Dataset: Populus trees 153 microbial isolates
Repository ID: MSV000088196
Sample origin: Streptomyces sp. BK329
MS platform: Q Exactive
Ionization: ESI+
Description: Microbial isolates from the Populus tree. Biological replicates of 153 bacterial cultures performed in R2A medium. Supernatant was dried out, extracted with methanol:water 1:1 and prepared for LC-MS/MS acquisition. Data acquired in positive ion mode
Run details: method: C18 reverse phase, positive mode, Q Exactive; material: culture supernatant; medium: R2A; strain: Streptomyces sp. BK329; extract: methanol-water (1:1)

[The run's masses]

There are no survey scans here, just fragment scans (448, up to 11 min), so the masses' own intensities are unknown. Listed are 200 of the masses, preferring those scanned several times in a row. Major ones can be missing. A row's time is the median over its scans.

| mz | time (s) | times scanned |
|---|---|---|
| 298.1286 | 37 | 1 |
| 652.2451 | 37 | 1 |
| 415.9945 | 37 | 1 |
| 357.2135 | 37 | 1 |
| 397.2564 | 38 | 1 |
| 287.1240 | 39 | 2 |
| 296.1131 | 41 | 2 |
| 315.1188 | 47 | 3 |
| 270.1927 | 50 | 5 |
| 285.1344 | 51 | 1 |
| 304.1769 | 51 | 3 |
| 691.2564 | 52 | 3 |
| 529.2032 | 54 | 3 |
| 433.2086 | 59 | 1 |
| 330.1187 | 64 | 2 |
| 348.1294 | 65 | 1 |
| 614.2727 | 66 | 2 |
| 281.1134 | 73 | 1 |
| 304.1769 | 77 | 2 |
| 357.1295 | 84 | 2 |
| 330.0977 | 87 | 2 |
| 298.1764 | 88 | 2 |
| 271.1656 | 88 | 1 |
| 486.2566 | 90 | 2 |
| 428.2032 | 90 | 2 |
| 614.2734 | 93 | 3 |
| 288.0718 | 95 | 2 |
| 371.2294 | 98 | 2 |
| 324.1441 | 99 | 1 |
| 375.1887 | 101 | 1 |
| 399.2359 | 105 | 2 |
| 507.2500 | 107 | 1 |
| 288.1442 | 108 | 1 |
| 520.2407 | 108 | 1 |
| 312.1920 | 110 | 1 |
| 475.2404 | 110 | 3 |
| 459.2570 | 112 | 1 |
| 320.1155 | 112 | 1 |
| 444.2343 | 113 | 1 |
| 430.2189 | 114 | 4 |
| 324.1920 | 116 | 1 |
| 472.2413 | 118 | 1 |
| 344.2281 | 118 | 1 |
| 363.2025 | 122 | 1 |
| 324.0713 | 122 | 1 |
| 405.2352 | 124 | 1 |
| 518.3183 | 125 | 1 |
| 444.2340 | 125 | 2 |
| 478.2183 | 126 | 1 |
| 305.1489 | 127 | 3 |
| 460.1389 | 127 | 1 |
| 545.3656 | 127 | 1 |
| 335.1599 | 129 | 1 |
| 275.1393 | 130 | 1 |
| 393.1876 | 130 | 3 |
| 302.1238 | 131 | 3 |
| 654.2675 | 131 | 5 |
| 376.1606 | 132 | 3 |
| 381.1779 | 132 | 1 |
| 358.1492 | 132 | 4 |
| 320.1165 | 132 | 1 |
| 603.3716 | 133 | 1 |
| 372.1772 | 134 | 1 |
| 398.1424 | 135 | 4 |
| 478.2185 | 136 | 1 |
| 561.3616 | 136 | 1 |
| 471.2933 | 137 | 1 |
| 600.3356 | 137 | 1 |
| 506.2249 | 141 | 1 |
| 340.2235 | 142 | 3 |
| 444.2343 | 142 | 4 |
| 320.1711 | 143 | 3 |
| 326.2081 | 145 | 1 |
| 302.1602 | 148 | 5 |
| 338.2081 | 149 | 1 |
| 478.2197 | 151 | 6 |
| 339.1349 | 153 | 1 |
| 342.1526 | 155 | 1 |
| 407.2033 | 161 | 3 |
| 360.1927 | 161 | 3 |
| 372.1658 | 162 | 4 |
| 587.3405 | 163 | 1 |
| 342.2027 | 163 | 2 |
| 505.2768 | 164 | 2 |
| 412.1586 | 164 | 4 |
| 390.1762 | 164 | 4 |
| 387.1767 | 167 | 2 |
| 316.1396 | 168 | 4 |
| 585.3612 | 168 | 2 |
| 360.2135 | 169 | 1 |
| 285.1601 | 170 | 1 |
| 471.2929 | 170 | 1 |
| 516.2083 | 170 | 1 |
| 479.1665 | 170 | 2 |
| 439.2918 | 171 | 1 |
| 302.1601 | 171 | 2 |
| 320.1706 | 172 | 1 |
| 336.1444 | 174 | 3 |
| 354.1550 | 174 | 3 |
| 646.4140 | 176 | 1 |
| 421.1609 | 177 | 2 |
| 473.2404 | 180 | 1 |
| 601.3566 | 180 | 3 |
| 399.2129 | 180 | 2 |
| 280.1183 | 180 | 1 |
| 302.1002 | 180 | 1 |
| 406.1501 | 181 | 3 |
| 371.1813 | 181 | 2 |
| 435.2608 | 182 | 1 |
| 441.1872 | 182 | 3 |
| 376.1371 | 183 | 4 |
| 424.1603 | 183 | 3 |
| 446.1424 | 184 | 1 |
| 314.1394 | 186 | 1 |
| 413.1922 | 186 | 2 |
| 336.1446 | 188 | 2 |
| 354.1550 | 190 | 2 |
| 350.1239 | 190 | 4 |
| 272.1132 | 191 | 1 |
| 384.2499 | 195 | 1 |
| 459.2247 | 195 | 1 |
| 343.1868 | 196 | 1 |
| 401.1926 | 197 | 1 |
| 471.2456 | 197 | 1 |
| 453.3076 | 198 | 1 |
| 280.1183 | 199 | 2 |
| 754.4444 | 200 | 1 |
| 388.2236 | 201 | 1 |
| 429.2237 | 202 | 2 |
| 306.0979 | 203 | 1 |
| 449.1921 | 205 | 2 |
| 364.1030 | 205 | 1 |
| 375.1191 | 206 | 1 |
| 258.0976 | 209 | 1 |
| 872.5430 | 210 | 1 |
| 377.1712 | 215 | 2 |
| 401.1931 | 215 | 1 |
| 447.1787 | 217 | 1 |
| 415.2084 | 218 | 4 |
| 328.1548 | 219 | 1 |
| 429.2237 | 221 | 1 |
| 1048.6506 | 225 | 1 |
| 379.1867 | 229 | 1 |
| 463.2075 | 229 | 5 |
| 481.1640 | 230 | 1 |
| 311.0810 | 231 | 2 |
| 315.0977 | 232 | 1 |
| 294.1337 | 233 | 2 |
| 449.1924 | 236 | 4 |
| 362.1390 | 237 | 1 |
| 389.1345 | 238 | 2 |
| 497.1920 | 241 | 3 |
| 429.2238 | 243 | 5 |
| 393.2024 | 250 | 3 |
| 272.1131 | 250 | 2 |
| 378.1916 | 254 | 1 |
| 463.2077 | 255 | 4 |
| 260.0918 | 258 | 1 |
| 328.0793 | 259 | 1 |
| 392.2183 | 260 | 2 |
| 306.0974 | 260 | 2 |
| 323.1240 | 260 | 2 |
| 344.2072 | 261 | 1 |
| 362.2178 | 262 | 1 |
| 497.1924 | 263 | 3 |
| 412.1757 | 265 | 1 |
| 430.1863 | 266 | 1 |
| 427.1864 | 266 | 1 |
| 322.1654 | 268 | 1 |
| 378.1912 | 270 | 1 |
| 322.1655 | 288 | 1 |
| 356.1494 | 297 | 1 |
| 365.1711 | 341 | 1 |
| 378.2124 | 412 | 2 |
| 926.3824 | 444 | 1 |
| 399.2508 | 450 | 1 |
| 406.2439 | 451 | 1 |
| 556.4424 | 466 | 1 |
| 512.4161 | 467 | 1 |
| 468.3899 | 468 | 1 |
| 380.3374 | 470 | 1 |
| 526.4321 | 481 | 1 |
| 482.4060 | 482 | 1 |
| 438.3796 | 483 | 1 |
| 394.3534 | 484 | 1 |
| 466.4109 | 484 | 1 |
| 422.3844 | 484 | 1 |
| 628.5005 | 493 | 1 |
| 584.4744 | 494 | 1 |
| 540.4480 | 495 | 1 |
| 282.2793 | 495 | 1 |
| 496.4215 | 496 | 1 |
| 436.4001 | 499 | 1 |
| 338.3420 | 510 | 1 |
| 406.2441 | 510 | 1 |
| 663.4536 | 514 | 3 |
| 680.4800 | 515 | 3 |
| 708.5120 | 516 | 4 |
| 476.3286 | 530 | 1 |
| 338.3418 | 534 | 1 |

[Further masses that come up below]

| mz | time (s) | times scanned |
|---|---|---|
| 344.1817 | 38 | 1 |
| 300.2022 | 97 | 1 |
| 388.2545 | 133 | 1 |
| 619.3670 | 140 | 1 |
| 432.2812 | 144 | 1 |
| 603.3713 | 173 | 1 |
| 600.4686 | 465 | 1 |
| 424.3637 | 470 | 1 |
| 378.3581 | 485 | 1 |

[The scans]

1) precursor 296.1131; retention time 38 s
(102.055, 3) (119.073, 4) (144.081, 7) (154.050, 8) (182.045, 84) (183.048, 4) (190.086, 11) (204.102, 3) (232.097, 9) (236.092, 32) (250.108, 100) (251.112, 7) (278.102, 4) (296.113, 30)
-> Tentatively 2-[[(1R)-1-carboxy-2-phenylethyl]amino]pentanedioic acid, O=C(O)CCC(NC(Cc1ccccc1)C(=O)O)C(=O)O (C14H17NO6, [M+H]+). Likely class: Carboxylic acids and derivatives.
Annotated peaks:
296.113 precursor
278.102 C14H16NO5+ (H2O lost)
250.108 C13H16NO4+ (CH2O2 lost)
236.092 C12H14NO4+ (C2H4O2 lost)
232.097 C13H14NO3+ (CH2O2 + H2O lost)
190.086 C11H12NO2+ (C3H6O4 lost)
182.045 C8H8NO4+ (C6H10O2 lost)
154.050 C7H8NO3+ (C7H10O3 lost)
144.081 C10H10N+ (C4H8O6 lost)
Chance of each structure for C14H17NO6 [M+H]+:
56% 2-[[(1R)-1-carboxy-2-phenylethyl]amino]pentanedioic acid, O=C(O)CCC(NC(Cc1ccccc1)C(=O)O)C(=O)O
4% 2-[(1-carboxy-3-phenylpropyl)amino]butanedioic acid, O=C(O)CC(NC(CCc1ccccc1)C(=O)O)C(=O)O
40% other

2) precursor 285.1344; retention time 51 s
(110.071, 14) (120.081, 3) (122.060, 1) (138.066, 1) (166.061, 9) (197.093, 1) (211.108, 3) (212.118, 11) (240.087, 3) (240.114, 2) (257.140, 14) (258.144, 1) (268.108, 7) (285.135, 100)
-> [M+H]+ of C15H16N4O2; a weak lead is CYCLO(-HIS-PHE), O=C1NC(Cc2cnc[nH]2)C(=O)NC1Cc1ccccc1 or something close to it. Likely class: Carboxylic acids and derivatives.
Annotated peaks:
285.135 precursor
268.108 C15H14N3O2+ (NH3 lost)
257.140 C14H17N4O+ (CO lost)
240.114 C14H14N3O+ (CH3NO lost)
212.118 C13H14N3+ (C2H3NO2 lost)
166.061 C7H8N3O2+ (C8H9N lost)
138.066 C6H8N3O+ (C9H9NO lost)
122.060 C7H8NO+ (C8H9N3O lost)
120.081 C8H10N+ (C7H7N3O2 lost)
110.071 C5H8N3+ (C10H9NO2 lost)

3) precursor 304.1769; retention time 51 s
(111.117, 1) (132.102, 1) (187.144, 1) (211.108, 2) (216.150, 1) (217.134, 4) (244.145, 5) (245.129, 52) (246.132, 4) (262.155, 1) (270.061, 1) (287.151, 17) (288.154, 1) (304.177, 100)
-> [M+H]+ of C15H21N5O2; a weak lead is N=C(N)NCCCC1NC(=O)C(Cc2ccccc2)NC1=O or something close to it. Likely class: Carboxylic acids and derivatives.
Annotated peaks:
304.177 precursor
287.151 C15H19N4O2+ (NH3 lost)
245.129 C14H17N2O2+ (CH5N3 lost)
244.145 C14H18N3O+ (CH4N2O lost)
217.134 C13H17N2O+ (C2H5N3O lost)

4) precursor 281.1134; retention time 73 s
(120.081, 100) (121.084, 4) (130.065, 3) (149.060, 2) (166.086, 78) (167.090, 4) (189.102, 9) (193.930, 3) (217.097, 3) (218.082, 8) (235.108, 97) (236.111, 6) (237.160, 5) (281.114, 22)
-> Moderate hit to Asp-Phe, NC(CC(=O)O)C(=O)NC(Cc1ccccc1)C(=O)O; C13H16N2O5 as [M+H]+. The formula is firmer than the structure. Belongs to Organic acids and derivatives / Carboxylic acids and derivatives.
Annotated peaks:
281.114 precursor
235.108 C12H15N2O3+ (CH2O2 lost)
217.097 C12H13N2O2+ (CH2O2 + H2O lost)
166.086 C9H12NO2+ (C4H5NO3 lost)
149.060 C9H9O2+ (C4H8N2O3 lost)
130.065 C9H8N+ (C4H9NO5 lost)
120.081 C8H10N+ (C5H7NO5 lost)

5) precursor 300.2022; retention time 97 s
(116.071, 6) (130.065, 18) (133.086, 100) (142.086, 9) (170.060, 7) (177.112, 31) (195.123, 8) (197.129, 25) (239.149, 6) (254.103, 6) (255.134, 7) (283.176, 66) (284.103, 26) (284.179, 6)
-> [M+NH4]+ of C12H26O7; probably Hexaethylene glycol, OCCOCCOCCOCCOCCOCCO or a near isomer.
Annotated peaks:
283.176 C12H27O7+ (NH3 lost)
239.149 C10H23O6+ (C2H7NO lost)
195.123 C8H19O5+ (C4H11NO2 lost)
133.086 C6H13O3+
Chance of each structure for C12H26O7 [M+NH4]+:
47% Hexaethylene glycol, OCCOCCOCCOCCOCCOCCO
53% other

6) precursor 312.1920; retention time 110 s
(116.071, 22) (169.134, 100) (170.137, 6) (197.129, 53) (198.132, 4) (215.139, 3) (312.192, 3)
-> [M+H]+ of C15H25N3O4; a weak lead is Pro-Val-Pro, CC(C)C(NC(=O)C1CCCN1)C(=O)N1CCCC1C(=O)O or something close to it. Likely class: Carboxylic acids and derivatives.
Annotated peaks:
312.192 precursor
197.129 C10H17N2O2+ (C5H9NO2 lost)
169.134 C9H17N2O+ (C6H9NO3 lost)
116.071 C5H10NO2+ (C10H16N2O2 lost)
Chance of each structure for C15H25N3O4 [M+H]+:
30% Pro-Val-Pro, CC(C)C(NC(=O)C1CCCN1)C(=O)N1CCCC1C(=O)O
11% Val-pro-pro, CC(C)C(N)C(=O)N1CCCC1C(=O)N1CCCC1C(=O)O
59% other

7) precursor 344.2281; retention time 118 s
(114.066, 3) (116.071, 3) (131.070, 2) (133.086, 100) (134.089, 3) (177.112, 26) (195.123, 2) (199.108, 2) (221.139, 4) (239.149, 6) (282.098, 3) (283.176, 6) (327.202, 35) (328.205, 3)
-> [M+NH4]+ of C14H30O8, probably heptaethylene glycol, OCCOCCOCCOCCOCCOCCOCCO. Likely class: Organooxygen compounds.
Annotated peaks:
327.202 C14H31O8+ (NH3 lost)
283.176 C12H27O7+ (piece *OCCOCCOCCOCCOCCOCCO)
239.149 C10H23O6+ (piece *OCCOCCOCCOCCOCCO)
177.112 C8H17O4+ (piece *CCOCCOCCOCCO)
133.086 C6H13O3+ (piece *CCOCCOCCO)
Chance of each structure for C14H30O8 [M+NH4]+:
80% heptaethylene glycol, OCCOCCOCCOCCOCCOCCOCCO
20% other

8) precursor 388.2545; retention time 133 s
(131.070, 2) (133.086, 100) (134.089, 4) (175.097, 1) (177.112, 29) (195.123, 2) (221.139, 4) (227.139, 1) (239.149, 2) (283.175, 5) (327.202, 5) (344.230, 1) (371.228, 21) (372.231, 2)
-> Octaethylene glycol, OCCOCCOCCOCCOCCOCCOCCOCCO; C16H34O9, [M+NH4]+. No standard was run. Likely class: Organooxygen compounds.
Annotated peaks:
371.228 C16H35O9+ (NH3 lost)
327.202 C14H31O8+ (piece *OCCOCCOCCOCCOCCOCCOCCO)
283.175 C12H27O7+ (piece *OCCOCCOCCOCCOCCOCCO)
177.112 C8H17O4+ (piece *CCOCCOCCOCCO)
133.086 C6H13O3+ (piece *CCOCCOCCO)
Chance of each structure for C16H34O9 [M+NH4]+:
92% Octaethylene glycol, OCCOCCOCCOCCOCCOCCOCCOCCO
8% other

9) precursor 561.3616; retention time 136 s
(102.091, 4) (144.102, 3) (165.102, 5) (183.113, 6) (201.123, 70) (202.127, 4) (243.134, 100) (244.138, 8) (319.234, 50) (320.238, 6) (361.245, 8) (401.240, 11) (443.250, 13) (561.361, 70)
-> C25H48N6O8, seen as [M+H]+. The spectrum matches deferoxamine, C(CCCNC(=O)CCC(=O)N(O)CCCCCNC(=O)CCC(=O)N(O)CCCCCN)CN(O)C(C)=O (MSI level 2). Belongs to Organic acids and derivatives / Carboxylic acids and derivatives.
Annotated peaks:
561.361 precursor
443.250 C20H35N4O7+ (C5H14N2O lost)
401.240 C18H33N4O6+ (C7H16N2O2 lost)
361.245 C16H33N4O5+
319.234 C14H31N4O4+ (piece *N(O)CCCCCNC(=O)CCC(=O)N(O)CCCCCN)
243.134 C11H19N2O4+ (piece *C(=O)CCC(=O)NCCCCCN(O)C(C)=O)
201.123 C9H17N2O3+
183.113 C9H15N2O2+
165.102 C9H13N2O+
144.102 C7H14NO2+ (piece *CCCCCN(O)C(C)=O)
102.091 C5H12NO+

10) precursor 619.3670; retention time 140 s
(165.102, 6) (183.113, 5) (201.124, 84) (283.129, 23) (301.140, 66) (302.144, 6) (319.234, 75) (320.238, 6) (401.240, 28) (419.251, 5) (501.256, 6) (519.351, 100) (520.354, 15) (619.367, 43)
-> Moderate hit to Desferrioxamine G1, NCCCCCN(O)C(=O)CCC(=O)NCCCCCN(O)C(=O)CCC(=O)NCCCCCN(O)C(=O)CCC(=O)O; C27H50N6O10 as [M+H]+. The formula is firmer than the structure. Compound class: Lipids and lipid-like molecules / Fatty Acyls.
Annotated peaks:
619.367 precursor
519.351 C23H47N6O7+ (C4H4O3 lost)
319.234 C14H31N4O4+
201.124 C9H17N2O3+

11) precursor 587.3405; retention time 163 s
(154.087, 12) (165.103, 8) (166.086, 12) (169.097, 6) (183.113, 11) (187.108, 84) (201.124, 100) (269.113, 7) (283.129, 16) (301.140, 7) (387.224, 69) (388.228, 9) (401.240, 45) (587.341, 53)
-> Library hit: desmethylenylnocardamine; C26H46N6O9; [M+H]+; O=C1CCC(=O)N(O)CCCCCNC(=O)CCC(=O)N(O)CCCCNC(=O)CCC(=O)N(O)CCCCCN1. (Macrolactams).
Annotated peaks:
587.341 precursor
401.240 C18H33N4O6+ (C8H14N2O3 lost)
387.224 C17H31N4O6+
283.129 C13H19N2O5+
269.113 C12H17N2O5+
201.124 C9H17N2O3+
187.108 C8H15N2O3+
183.113 C9H15N2O2+
169.097 C8H13N2O2+
166.086 C9H12NO2+
165.103 C9H13N2O+
154.087 C8H12NO2+

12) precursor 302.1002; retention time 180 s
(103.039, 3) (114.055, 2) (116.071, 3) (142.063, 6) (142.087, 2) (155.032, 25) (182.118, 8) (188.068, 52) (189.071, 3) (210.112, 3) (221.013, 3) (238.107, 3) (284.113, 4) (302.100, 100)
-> [M+Na]+ of C14H17NO5; a weak lead is 5-[[(1S)-1-carboxy-2-phenylethyl]amino]-5-oxopentanoic acid, O=C(O)CCCC(=O)NC(Cc1ccccc1)C(=O)O or something close to it. Likely class: Carboxylic acids and derivatives.
Annotated peaks:
302.100 precursor
238.107 C12H16NO4+ (C2HNaO lost)
210.112 C11H16NO3+ (C3HNaO2 lost)
188.068 C9H11NNaO2+ (C5H6O3 lost)
182.118 C10H16NO2+ (C4HNaO3 lost)
155.032 C5H8NaO4+ (C9H9NO lost)
142.063 C8H9NNa+ (C6H8O5 lost)
116.071 C5H10NO2+ (C9H7NaO3 lost)
103.039 C4H7O3+ (C10H10NNaO2 lost)

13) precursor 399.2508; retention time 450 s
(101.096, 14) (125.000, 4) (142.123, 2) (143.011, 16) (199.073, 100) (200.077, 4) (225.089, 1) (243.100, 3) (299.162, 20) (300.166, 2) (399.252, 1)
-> Tri(butoxyethyl)phosphate, C18H39O7P, [M+H]+, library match (level 2). SMILES CCCCOCCOP(=O)(OCCOCCCC)OCCOCCCC. (Organic acids and derivatives > Organic phosphoric acids and derivatives).
Annotated peaks:
399.252 precursor
299.162 C12H28O6P+ (piece *OP(=O)(OCCOCCCC)OCCOCCCC)
243.100 C8H20O6P+ (C10H20O lost)
225.089 C8H18O5P+ (C10H22O2 lost)
199.073 C6H16O5P+
143.011 C2H8O5P+
125.000 C2H6O4P+

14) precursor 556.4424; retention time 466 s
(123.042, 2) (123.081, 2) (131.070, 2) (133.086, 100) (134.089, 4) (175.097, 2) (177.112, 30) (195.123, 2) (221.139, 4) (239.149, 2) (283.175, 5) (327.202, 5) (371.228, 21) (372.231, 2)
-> [M+NH4]+ of C28H58O9; a weak lead is Octaethylene glycol monododecyl ether, CCCCCCCCCCCCOCCOCCOCCOCCOCCOCCOCCOCCO or something close to it. Likely class: Organooxygen compounds.
Annotated peaks:
371.228 C16H35O9+ (C12H27N lost)
327.202 C14H31O8+
283.175 C12H27O7+
177.112 C8H17O4+
133.086 C6H13O3+

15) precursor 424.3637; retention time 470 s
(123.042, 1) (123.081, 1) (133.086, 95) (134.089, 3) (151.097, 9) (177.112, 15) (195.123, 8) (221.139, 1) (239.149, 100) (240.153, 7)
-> [M+NH4]+ of C22H46O6; probably Laureth-5, CCCCCCCCCCCCOCCOCCOCCOCCOCCO or a near isomer. Likely class: Organooxygen compounds.
Annotated peaks:
239.149 C10H23O6+ (C12H27N lost)
195.123 C8H19O5+
151.097 C6H15O4+
Chance of each structure for C22H46O6 [M+NH4]+:
44% Laureth-5, CCCCCCCCCCCCOCCOCCOCCOCCOCCO
17% CCCCCCCCCCC(C)OCCOCCOCCOCCOCCO
4% CCCCCCCCCC(CC)OCCOCCOCCOCCOCCO
3% CCCCCCCC(CCCC)OCCOCCOCCOCCOCCO
32% other

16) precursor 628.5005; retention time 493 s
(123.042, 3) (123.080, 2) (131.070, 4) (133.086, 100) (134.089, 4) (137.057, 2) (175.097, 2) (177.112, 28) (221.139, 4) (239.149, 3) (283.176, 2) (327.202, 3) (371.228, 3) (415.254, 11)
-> [M+NH4]+ of C32H66O10; a weak lead is CCCCCCCCCCCCCCOCCOCCOCCOCCOCCOCCOCCOCCOCCO or something close to it. Likely class: Organooxygen compounds.
Annotated peaks:
415.254 C18H39O10+
177.112 C8H17O4+
133.086 C6H13O3+
131.070 C6H11O3+

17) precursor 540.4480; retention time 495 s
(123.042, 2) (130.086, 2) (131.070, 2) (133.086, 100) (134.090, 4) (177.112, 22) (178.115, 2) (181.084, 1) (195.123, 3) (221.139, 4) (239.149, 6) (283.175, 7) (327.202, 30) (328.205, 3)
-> [M+NH4]+ of C28H58O8; a weak lead is CCCCCCCCCCCCCCOCCOCCOCCOCCOCCOCCOCCO or something close to it. Likely class: Organooxygen compounds.
Annotated peaks:
327.202 C14H31O8+
283.175 C12H27O7+
239.149 C10H23O6+

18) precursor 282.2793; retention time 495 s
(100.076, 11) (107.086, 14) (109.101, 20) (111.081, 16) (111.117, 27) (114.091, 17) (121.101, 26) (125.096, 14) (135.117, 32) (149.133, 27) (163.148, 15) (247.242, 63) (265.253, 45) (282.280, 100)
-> Tentatively the lipid FA 18:1 amide (C18H35NO, [M+H]+).
Annotated peaks:
282.280 precursor
265.253 C18H33O+ (NH3 lost)
247.242 C18H31+ (H2O + NH3 lost)
149.133 C11H17+
135.117 C10H15+
125.096 C8H13O+ (C10H23N lost)
121.101 C9H13+
114.091 C6H12NO+ (C12H24 lost)
111.117 C8H15+ (C10H21NO lost)
111.081 C7H11O+ (C11H25N lost)
109.101 C8H13+ (C10H23NO lost)
107.086 C8H11+
100.076 C5H10NO+ (C13H26 lost)

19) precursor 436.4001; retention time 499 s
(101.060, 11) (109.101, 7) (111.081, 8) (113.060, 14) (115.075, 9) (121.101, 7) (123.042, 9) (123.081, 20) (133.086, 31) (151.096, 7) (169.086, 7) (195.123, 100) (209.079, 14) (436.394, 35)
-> [M+NH4]+ of C24H50O5; a weak lead is 2-[2-[2-(2-hexadecoxyethoxy)ethoxy]ethoxy]ethanol, CCCCCCCCCCCCCCCCOCCOCCOCCOCCO or something close to it. Likely class: Organooxygen compounds.
Annotated peaks:
195.123 C8H19O5+
151.096 C6H15O4+
123.081 C8H11O+
121.101 C9H13+
115.075 C6H11O2+
113.060 C6H9O2+
111.081 C7H11O+
109.101 C8H13+
101.060 C5H9O2+

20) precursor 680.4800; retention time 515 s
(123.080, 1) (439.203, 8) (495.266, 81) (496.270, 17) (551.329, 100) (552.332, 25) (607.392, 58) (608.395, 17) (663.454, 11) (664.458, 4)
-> [M+NH4]+ of C42H63O4P, probably Tris(2,4-di-tert-butylphenyl)phosphate, CC(C)(C)c1ccc(OP(=O)(Oc2ccc(C(C)(C)C)cc2C(C)(C)C)Oc2ccc(C(C)(C)C)cc2C(C)(C)C)c(C(C)(C)C)c1. Likely class: Organic phosphoric acids and derivatives.
Annotated peaks:
663.454 C42H64O4P+ (NH3 lost)
607.392 C38H56O4P+ (C4H11N lost)
551.329 C34H48O4P+ (C8H19N lost)
495.266 C30H40O4P+ (C12H27N lost)
439.203 C26H32O4P+
Chance of each structure for C42H63O4P [M+NH4]+:
80% Tris(2,4-di-tert-butylphenyl)phosphate, CC(C)(C)c1ccc(OP(=O)(Oc2ccc(C(C)(C)C)cc2C(C)(C)C)Oc2ccc(C(C)(C)C)cc2C(C)(C)C)c(C(C)(C)C)c1
20% other

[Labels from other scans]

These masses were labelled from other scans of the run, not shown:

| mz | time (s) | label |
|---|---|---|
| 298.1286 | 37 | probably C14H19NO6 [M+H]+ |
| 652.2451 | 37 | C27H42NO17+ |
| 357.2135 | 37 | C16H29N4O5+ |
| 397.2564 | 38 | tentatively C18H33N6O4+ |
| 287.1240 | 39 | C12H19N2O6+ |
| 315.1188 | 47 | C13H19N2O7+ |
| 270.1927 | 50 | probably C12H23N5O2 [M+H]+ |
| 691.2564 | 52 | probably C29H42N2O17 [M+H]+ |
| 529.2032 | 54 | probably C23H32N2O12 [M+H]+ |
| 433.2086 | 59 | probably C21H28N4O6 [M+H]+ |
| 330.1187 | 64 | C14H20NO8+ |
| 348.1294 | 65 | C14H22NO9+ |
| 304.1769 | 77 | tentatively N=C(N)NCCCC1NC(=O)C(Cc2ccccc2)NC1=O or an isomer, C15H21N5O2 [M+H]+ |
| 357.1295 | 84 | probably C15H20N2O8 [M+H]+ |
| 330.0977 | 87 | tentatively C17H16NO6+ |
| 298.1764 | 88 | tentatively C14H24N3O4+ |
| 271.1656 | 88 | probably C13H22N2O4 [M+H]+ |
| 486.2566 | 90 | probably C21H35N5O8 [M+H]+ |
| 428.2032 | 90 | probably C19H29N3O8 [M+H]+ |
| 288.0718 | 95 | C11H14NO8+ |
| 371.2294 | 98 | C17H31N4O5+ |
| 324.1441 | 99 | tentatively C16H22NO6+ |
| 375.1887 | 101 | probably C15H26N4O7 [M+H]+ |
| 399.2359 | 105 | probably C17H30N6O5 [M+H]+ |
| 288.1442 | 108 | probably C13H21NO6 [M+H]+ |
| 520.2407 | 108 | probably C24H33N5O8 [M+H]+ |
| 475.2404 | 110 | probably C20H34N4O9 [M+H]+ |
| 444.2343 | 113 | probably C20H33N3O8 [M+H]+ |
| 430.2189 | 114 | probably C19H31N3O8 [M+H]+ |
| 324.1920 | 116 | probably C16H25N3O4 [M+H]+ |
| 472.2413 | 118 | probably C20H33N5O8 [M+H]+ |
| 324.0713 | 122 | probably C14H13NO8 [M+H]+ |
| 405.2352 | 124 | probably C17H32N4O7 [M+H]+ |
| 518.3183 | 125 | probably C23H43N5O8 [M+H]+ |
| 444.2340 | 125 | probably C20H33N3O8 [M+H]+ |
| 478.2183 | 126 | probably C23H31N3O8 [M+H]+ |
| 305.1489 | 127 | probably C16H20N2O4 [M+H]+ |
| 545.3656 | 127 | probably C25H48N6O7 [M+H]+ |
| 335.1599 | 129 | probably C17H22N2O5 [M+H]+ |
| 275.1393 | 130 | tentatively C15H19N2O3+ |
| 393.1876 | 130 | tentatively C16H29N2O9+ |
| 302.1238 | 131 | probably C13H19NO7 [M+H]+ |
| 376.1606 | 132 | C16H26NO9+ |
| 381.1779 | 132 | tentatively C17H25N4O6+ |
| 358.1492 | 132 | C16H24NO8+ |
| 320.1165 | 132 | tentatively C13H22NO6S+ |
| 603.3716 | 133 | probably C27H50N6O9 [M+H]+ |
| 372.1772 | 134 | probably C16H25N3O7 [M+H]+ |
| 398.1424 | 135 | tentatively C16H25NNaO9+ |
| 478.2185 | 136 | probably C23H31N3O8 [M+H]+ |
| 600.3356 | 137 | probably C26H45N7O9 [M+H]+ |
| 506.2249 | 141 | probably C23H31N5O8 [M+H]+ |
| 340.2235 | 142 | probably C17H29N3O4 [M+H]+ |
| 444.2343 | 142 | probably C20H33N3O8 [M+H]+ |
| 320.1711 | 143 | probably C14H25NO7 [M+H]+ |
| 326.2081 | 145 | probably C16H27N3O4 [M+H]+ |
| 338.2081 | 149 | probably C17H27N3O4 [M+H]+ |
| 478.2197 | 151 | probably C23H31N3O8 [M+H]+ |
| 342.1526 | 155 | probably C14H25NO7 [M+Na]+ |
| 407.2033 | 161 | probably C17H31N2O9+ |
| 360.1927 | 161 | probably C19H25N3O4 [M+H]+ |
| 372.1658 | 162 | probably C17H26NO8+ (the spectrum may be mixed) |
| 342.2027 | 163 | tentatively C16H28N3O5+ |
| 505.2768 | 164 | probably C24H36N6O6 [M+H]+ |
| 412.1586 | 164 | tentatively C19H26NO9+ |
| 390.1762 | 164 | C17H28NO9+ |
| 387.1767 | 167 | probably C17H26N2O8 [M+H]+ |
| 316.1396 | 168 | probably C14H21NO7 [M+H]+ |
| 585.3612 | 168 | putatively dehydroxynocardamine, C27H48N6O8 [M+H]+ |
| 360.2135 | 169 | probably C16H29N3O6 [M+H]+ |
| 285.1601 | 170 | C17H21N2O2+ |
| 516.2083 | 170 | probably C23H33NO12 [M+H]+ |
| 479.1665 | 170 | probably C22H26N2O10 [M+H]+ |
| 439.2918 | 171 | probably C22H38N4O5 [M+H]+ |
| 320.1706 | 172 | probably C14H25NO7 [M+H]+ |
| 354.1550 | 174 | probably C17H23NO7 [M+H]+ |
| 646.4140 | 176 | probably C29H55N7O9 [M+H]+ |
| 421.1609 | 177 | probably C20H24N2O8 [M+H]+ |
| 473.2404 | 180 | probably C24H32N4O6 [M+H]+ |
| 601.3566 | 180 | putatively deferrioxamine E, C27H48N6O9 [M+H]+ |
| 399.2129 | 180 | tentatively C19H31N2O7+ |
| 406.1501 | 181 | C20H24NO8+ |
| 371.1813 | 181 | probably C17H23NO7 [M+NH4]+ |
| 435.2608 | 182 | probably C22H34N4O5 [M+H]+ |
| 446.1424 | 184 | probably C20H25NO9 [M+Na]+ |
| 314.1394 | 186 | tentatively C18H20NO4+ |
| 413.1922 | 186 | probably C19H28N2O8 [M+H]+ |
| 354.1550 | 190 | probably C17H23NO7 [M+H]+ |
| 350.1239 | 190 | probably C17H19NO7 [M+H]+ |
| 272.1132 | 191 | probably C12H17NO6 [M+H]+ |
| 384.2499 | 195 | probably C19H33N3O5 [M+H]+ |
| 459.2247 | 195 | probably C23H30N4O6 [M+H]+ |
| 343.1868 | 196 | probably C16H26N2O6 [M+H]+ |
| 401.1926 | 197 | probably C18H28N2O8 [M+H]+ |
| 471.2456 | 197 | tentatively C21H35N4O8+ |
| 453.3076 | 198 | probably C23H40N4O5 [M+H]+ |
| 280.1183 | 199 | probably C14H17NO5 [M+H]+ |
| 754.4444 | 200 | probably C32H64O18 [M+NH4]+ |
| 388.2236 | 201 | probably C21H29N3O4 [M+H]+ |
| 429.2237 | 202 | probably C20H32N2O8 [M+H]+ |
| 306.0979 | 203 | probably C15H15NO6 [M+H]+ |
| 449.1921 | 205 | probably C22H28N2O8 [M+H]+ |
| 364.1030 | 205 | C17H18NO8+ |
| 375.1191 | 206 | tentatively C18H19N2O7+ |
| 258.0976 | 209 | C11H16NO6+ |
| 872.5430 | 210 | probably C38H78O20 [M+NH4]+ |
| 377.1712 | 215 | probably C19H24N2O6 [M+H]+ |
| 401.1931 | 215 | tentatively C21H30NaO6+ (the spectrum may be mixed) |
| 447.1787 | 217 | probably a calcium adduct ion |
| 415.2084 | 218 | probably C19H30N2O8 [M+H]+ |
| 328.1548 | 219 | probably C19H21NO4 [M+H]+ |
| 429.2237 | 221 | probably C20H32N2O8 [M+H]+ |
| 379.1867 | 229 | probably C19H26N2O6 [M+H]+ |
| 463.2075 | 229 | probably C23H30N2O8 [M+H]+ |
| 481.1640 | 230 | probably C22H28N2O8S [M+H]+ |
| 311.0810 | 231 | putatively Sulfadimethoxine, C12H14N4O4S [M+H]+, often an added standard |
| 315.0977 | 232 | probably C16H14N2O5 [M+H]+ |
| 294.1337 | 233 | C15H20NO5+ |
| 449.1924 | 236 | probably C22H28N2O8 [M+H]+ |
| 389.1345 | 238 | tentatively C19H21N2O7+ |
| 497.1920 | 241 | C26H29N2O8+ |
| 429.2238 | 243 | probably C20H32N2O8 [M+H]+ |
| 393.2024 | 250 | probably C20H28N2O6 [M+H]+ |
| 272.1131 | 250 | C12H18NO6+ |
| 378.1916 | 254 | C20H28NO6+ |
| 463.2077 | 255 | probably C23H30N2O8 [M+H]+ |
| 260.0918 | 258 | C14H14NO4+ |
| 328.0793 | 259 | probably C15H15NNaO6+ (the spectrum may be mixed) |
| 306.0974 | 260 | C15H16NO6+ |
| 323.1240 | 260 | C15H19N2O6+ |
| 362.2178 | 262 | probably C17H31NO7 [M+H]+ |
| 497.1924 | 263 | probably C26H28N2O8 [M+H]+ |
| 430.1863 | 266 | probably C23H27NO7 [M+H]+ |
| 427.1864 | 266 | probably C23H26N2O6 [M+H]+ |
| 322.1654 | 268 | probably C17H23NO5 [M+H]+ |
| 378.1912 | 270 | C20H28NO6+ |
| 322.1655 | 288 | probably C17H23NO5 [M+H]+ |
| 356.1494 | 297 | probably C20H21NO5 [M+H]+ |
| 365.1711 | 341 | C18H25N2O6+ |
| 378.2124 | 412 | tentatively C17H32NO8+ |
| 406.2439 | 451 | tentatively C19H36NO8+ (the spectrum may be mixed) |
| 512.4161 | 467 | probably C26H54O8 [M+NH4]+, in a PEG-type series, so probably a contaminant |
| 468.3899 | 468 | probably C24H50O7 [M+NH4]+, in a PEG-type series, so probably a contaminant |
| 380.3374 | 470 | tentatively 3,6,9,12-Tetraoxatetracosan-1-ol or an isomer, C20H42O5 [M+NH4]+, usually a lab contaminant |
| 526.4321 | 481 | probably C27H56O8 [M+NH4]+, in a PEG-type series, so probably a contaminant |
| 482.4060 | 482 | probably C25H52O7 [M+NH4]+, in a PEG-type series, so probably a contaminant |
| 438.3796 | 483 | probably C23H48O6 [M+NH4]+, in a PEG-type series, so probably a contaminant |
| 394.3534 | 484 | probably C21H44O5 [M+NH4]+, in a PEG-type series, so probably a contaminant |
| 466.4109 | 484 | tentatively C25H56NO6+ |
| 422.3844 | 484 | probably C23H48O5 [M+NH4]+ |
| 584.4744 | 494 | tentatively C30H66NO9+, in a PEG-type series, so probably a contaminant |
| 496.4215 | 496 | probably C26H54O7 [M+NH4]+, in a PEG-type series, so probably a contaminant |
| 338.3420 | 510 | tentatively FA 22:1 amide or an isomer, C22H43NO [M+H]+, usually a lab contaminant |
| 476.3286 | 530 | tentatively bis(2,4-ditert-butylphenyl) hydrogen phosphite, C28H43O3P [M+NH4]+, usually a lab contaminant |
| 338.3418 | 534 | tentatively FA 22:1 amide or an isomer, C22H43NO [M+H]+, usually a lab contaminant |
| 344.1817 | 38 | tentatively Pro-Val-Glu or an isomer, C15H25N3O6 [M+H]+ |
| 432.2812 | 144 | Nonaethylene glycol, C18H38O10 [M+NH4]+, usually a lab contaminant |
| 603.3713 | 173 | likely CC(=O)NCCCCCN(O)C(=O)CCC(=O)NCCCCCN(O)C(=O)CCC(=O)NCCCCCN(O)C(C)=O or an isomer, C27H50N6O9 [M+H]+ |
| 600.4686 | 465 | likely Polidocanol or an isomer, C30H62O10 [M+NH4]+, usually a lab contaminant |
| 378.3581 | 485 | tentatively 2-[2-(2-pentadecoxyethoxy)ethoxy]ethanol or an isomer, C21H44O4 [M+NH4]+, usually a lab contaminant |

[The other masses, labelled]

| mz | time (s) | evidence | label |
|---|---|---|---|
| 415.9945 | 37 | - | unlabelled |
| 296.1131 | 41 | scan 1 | tentatively 2-[[(1R)-1-carboxy-2-phenylethyl]amino]pentanedioic acid, C14H17NO6 [M+H]+ |
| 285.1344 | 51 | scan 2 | tentatively CYCLO(-HIS-PHE) or an isomer, C15H16N4O2 [M+H]+ |
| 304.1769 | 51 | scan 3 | tentatively N=C(N)NCCCC1NC(=O)C(Cc2ccccc2)NC1=O or an isomer, C15H21N5O2 [M+H]+ |
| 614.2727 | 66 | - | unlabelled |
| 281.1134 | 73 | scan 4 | tentatively Asp-Phe or an isomer, C13H16N2O5 [M+H]+ |
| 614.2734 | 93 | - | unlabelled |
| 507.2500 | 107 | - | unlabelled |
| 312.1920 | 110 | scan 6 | tentatively Pro-Val-Pro or an isomer, C15H25N3O4 [M+H]+ |
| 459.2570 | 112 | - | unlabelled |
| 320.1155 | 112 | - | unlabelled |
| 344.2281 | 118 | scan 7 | likely heptaethylene glycol, C14H30O8 [M+NH4]+, usually a lab contaminant |
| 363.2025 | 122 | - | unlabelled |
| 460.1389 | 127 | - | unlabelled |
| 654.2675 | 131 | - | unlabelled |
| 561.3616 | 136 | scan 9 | putatively deferoxamine, C25H48N6O8 [M+H]+ |
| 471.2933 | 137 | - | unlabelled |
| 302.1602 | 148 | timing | probably [M+H-H2O]+ of the molecule that gives 320.1711 (C14H25NO7) |
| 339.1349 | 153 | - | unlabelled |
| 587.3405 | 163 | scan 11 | putatively desmethylenylnocardamine, C26H46N6O9 [M+H]+ |
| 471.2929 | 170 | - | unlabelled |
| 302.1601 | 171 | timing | probably [M+H-H2O]+ of the molecule that gives 320.1706 (C14H25NO7) |
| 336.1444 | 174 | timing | probably [M+H-H2O]+ of the molecule that gives 354.1550 (C17H23NO7) |
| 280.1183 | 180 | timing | probably [M+H]+ of the molecule that gives 302.1002 (C14H17NO5) |
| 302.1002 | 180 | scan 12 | tentatively 5-[[(1S)-1-carboxy-2-phenylethyl]amino]-5-oxopentanoic acid or an isomer, C14H17NO5 [M+Na]+ |
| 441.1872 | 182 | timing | probably [M+NH4]+ of the molecule that gives 446.1424 (C20H25NO9) |
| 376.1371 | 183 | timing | probably [M+Na]+ of the molecule that gives 371.1813 (C17H23NO7) |
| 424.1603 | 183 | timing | probably [M+H]+ of the molecule that gives 446.1424 (C20H25NO9) |
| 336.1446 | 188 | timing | probably [M+H-H2O]+ of the molecule that gives 354.1550 (C17H23NO7) |
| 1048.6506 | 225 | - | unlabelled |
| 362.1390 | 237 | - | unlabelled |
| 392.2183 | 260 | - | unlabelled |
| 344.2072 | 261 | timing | probably [M+H-H2O]+ of the molecule that gives 362.2178 (C17H31NO7) |
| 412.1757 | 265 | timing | probably [M+H-H2O]+ of the molecule that gives 430.1863 (C23H27NO7) |
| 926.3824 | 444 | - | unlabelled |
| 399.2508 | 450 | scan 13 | putatively Tri(butoxyethyl)phosphate, C18H39O7P [M+H]+, usually a lab contaminant |
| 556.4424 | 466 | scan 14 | tentatively Octaethylene glycol monododecyl ether or an isomer, C28H58O9 [M+NH4]+, usually a lab contaminant |
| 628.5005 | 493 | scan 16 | tentatively CCCCCCCCCCCCCCOCCOCCOCCOCCOCCOCCOCCOCCOCCO or an isomer, C32H66O10 [M+NH4]+, usually a lab contaminant |
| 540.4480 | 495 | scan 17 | tentatively CCCCCCCCCCCCCCOCCOCCOCCOCCOCCOCCOCCO or an isomer, C28H58O8 [M+NH4]+, usually a lab contaminant |
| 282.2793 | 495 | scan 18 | tentatively FA 18:1 amide, C18H35NO [M+H]+, usually a lab contaminant |
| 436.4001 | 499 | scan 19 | tentatively 2-[2-[2-(2-hexadecoxyethoxy)ethoxy]ethoxy]ethanol or an isomer, C24H50O5 [M+NH4]+, usually a lab contaminant |
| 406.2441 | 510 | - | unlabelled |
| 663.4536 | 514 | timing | probably [M+H]+ of the molecule that gives 680.4800 (likely Tris(2,4-di-tert-butylphenyl)phosphate), usually a lab contaminant |
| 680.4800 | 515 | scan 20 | likely Tris(2,4-di-tert-butylphenyl)phosphate, C42H63O4P [M+NH4]+, usually a lab contaminant |
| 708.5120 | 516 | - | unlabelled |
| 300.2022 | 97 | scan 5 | likely Hexaethylene glycol or an isomer, C12H26O7 [M+NH4]+, usually a lab contaminant |
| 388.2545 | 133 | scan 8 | Octaethylene glycol, C16H34O9 [M+NH4]+, usually a lab contaminant |
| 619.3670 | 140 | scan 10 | tentatively Desferrioxamine G1 or an isomer, C27H50N6O10 [M+H]+ |
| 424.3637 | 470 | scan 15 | likely Laureth-5 or an isomer, C22H46O6 [M+NH4]+, usually a lab contaminant |

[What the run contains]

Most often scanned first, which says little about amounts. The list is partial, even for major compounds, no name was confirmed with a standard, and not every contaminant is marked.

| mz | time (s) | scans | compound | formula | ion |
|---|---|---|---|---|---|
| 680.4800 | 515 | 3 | likely Tris(2,4-di-tert-butylphenyl)phosphate, usually a lab contaminant | C42H63O4P | [M+NH4]+ |
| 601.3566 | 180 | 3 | putatively deferrioxamine E | C27H48N6O9 | [M+H]+ |
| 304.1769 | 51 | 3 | tentatively N=C(N)NCCCC1NC(=O)C(Cc2ccccc2)NC1=O or an isomer | C15H21N5O2 | [M+H]+ |
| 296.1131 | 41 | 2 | tentatively 2-[[(1R)-1-carboxy-2-phenylethyl]amino]pentanedioic acid | C14H17NO6 | [M+H]+ |
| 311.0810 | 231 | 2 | putatively Sulfadimethoxine, often an added standard | C12H14N4O4S | [M+H]+ |
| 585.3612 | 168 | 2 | putatively dehydroxynocardamine | C27H48N6O8 | [M+H]+ |
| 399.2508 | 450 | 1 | putatively Tri(butoxyethyl)phosphate, usually a lab contaminant | C18H39O7P | [M+H]+ |
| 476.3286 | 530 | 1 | tentatively bis(2,4-ditert-butylphenyl) hydrogen phosphite, usually a lab contaminant | C28H43O3P | [M+NH4]+ |
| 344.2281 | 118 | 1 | likely heptaethylene glycol, usually a lab contaminant | C14H30O8 | [M+NH4]+ |
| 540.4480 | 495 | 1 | tentatively CCCCCCCCCCCCCCOCCOCCOCCOCCOCCOCCOCCO or an isomer, usually a lab contaminant | C28H58O8 | [M+NH4]+ |
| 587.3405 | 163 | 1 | putatively desmethylenylnocardamine | C26H46N6O9 | [M+H]+ |
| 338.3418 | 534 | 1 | tentatively FA 22:1 amide or an isomer, usually a lab contaminant | C22H43NO | [M+H]+ |
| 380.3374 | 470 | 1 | tentatively 3,6,9,12-Tetraoxatetracosan-1-ol or an isomer, usually a lab contaminant | C20H42O5 | [M+NH4]+ |
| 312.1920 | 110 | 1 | tentatively Pro-Val-Pro or an isomer | C15H25N3O4 | [M+H]+ |
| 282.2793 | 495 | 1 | tentatively FA 18:1 amide, usually a lab contaminant | C18H35NO | [M+H]+ |
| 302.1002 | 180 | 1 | tentatively 5-[[(1S)-1-carboxy-2-phenylethyl]amino]-5-oxopentanoic acid or an isomer | C14H17NO5 | [M+Na]+ |
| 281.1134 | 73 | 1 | tentatively Asp-Phe or an isomer | C13H16N2O5 | [M+H]+ |
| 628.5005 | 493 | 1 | tentatively CCCCCCCCCCCCCCOCCOCCOCCOCCOCCOCCOCCOCCOCCO or an isomer, usually a lab contaminant | C32H66O10 | [M+NH4]+ |
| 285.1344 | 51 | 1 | tentatively CYCLO(-HIS-PHE) or an isomer | C15H16N4O2 | [M+H]+ |
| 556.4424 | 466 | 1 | tentatively Octaethylene glycol monododecyl ether or an isomer, usually a lab contaminant | C28H58O9 | [M+NH4]+ |
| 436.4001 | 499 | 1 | tentatively 2-[2-[2-(2-hexadecoxyethoxy)ethoxy]ethoxy]ethanol or an isomer, usually a lab contaminant | C24H50O5 | [M+NH4]+ |
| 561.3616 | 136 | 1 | putatively deferoxamine | C25H48N6O8 | [M+H]+ |
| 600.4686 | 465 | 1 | likely Polidocanol or an isomer, usually a lab contaminant | C30H62O10 | [M+NH4]+ |
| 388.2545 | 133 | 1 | Octaethylene glycol, usually a lab contaminant | C16H34O9 | [M+NH4]+ |
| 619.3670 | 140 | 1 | tentatively Desferrioxamine G1 or an isomer | C27H50N6O10 | [M+H]+ |
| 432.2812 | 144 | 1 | Nonaethylene glycol, usually a lab contaminant | C18H38O10 | [M+NH4]+ |
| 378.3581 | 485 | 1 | tentatively 2-[2-(2-pentadecoxyethoxy)ethoxy]ethanol or an isomer, usually a lab contaminant | C21H44O4 | [M+NH4]+ |
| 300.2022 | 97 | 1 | likely Hexaethylene glycol or an isomer, usually a lab contaminant | C12H26O7 | [M+NH4]+ |
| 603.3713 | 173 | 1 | likely CC(=O)NCCCCCN(O)C(=O)CCC(=O)NCCCCCN(O)C(=O)CCC(=O)NCCCCCN(O)C(C)=O or an isomer | C27H50N6O9 | [M+H]+ |
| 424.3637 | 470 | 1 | likely Laureth-5 or an isomer, usually a lab contaminant | C22H46O6 | [M+NH4]+ |
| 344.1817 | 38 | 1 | tentatively Pro-Val-Glu or an isomer | C15H25N3O6 | [M+H]+ |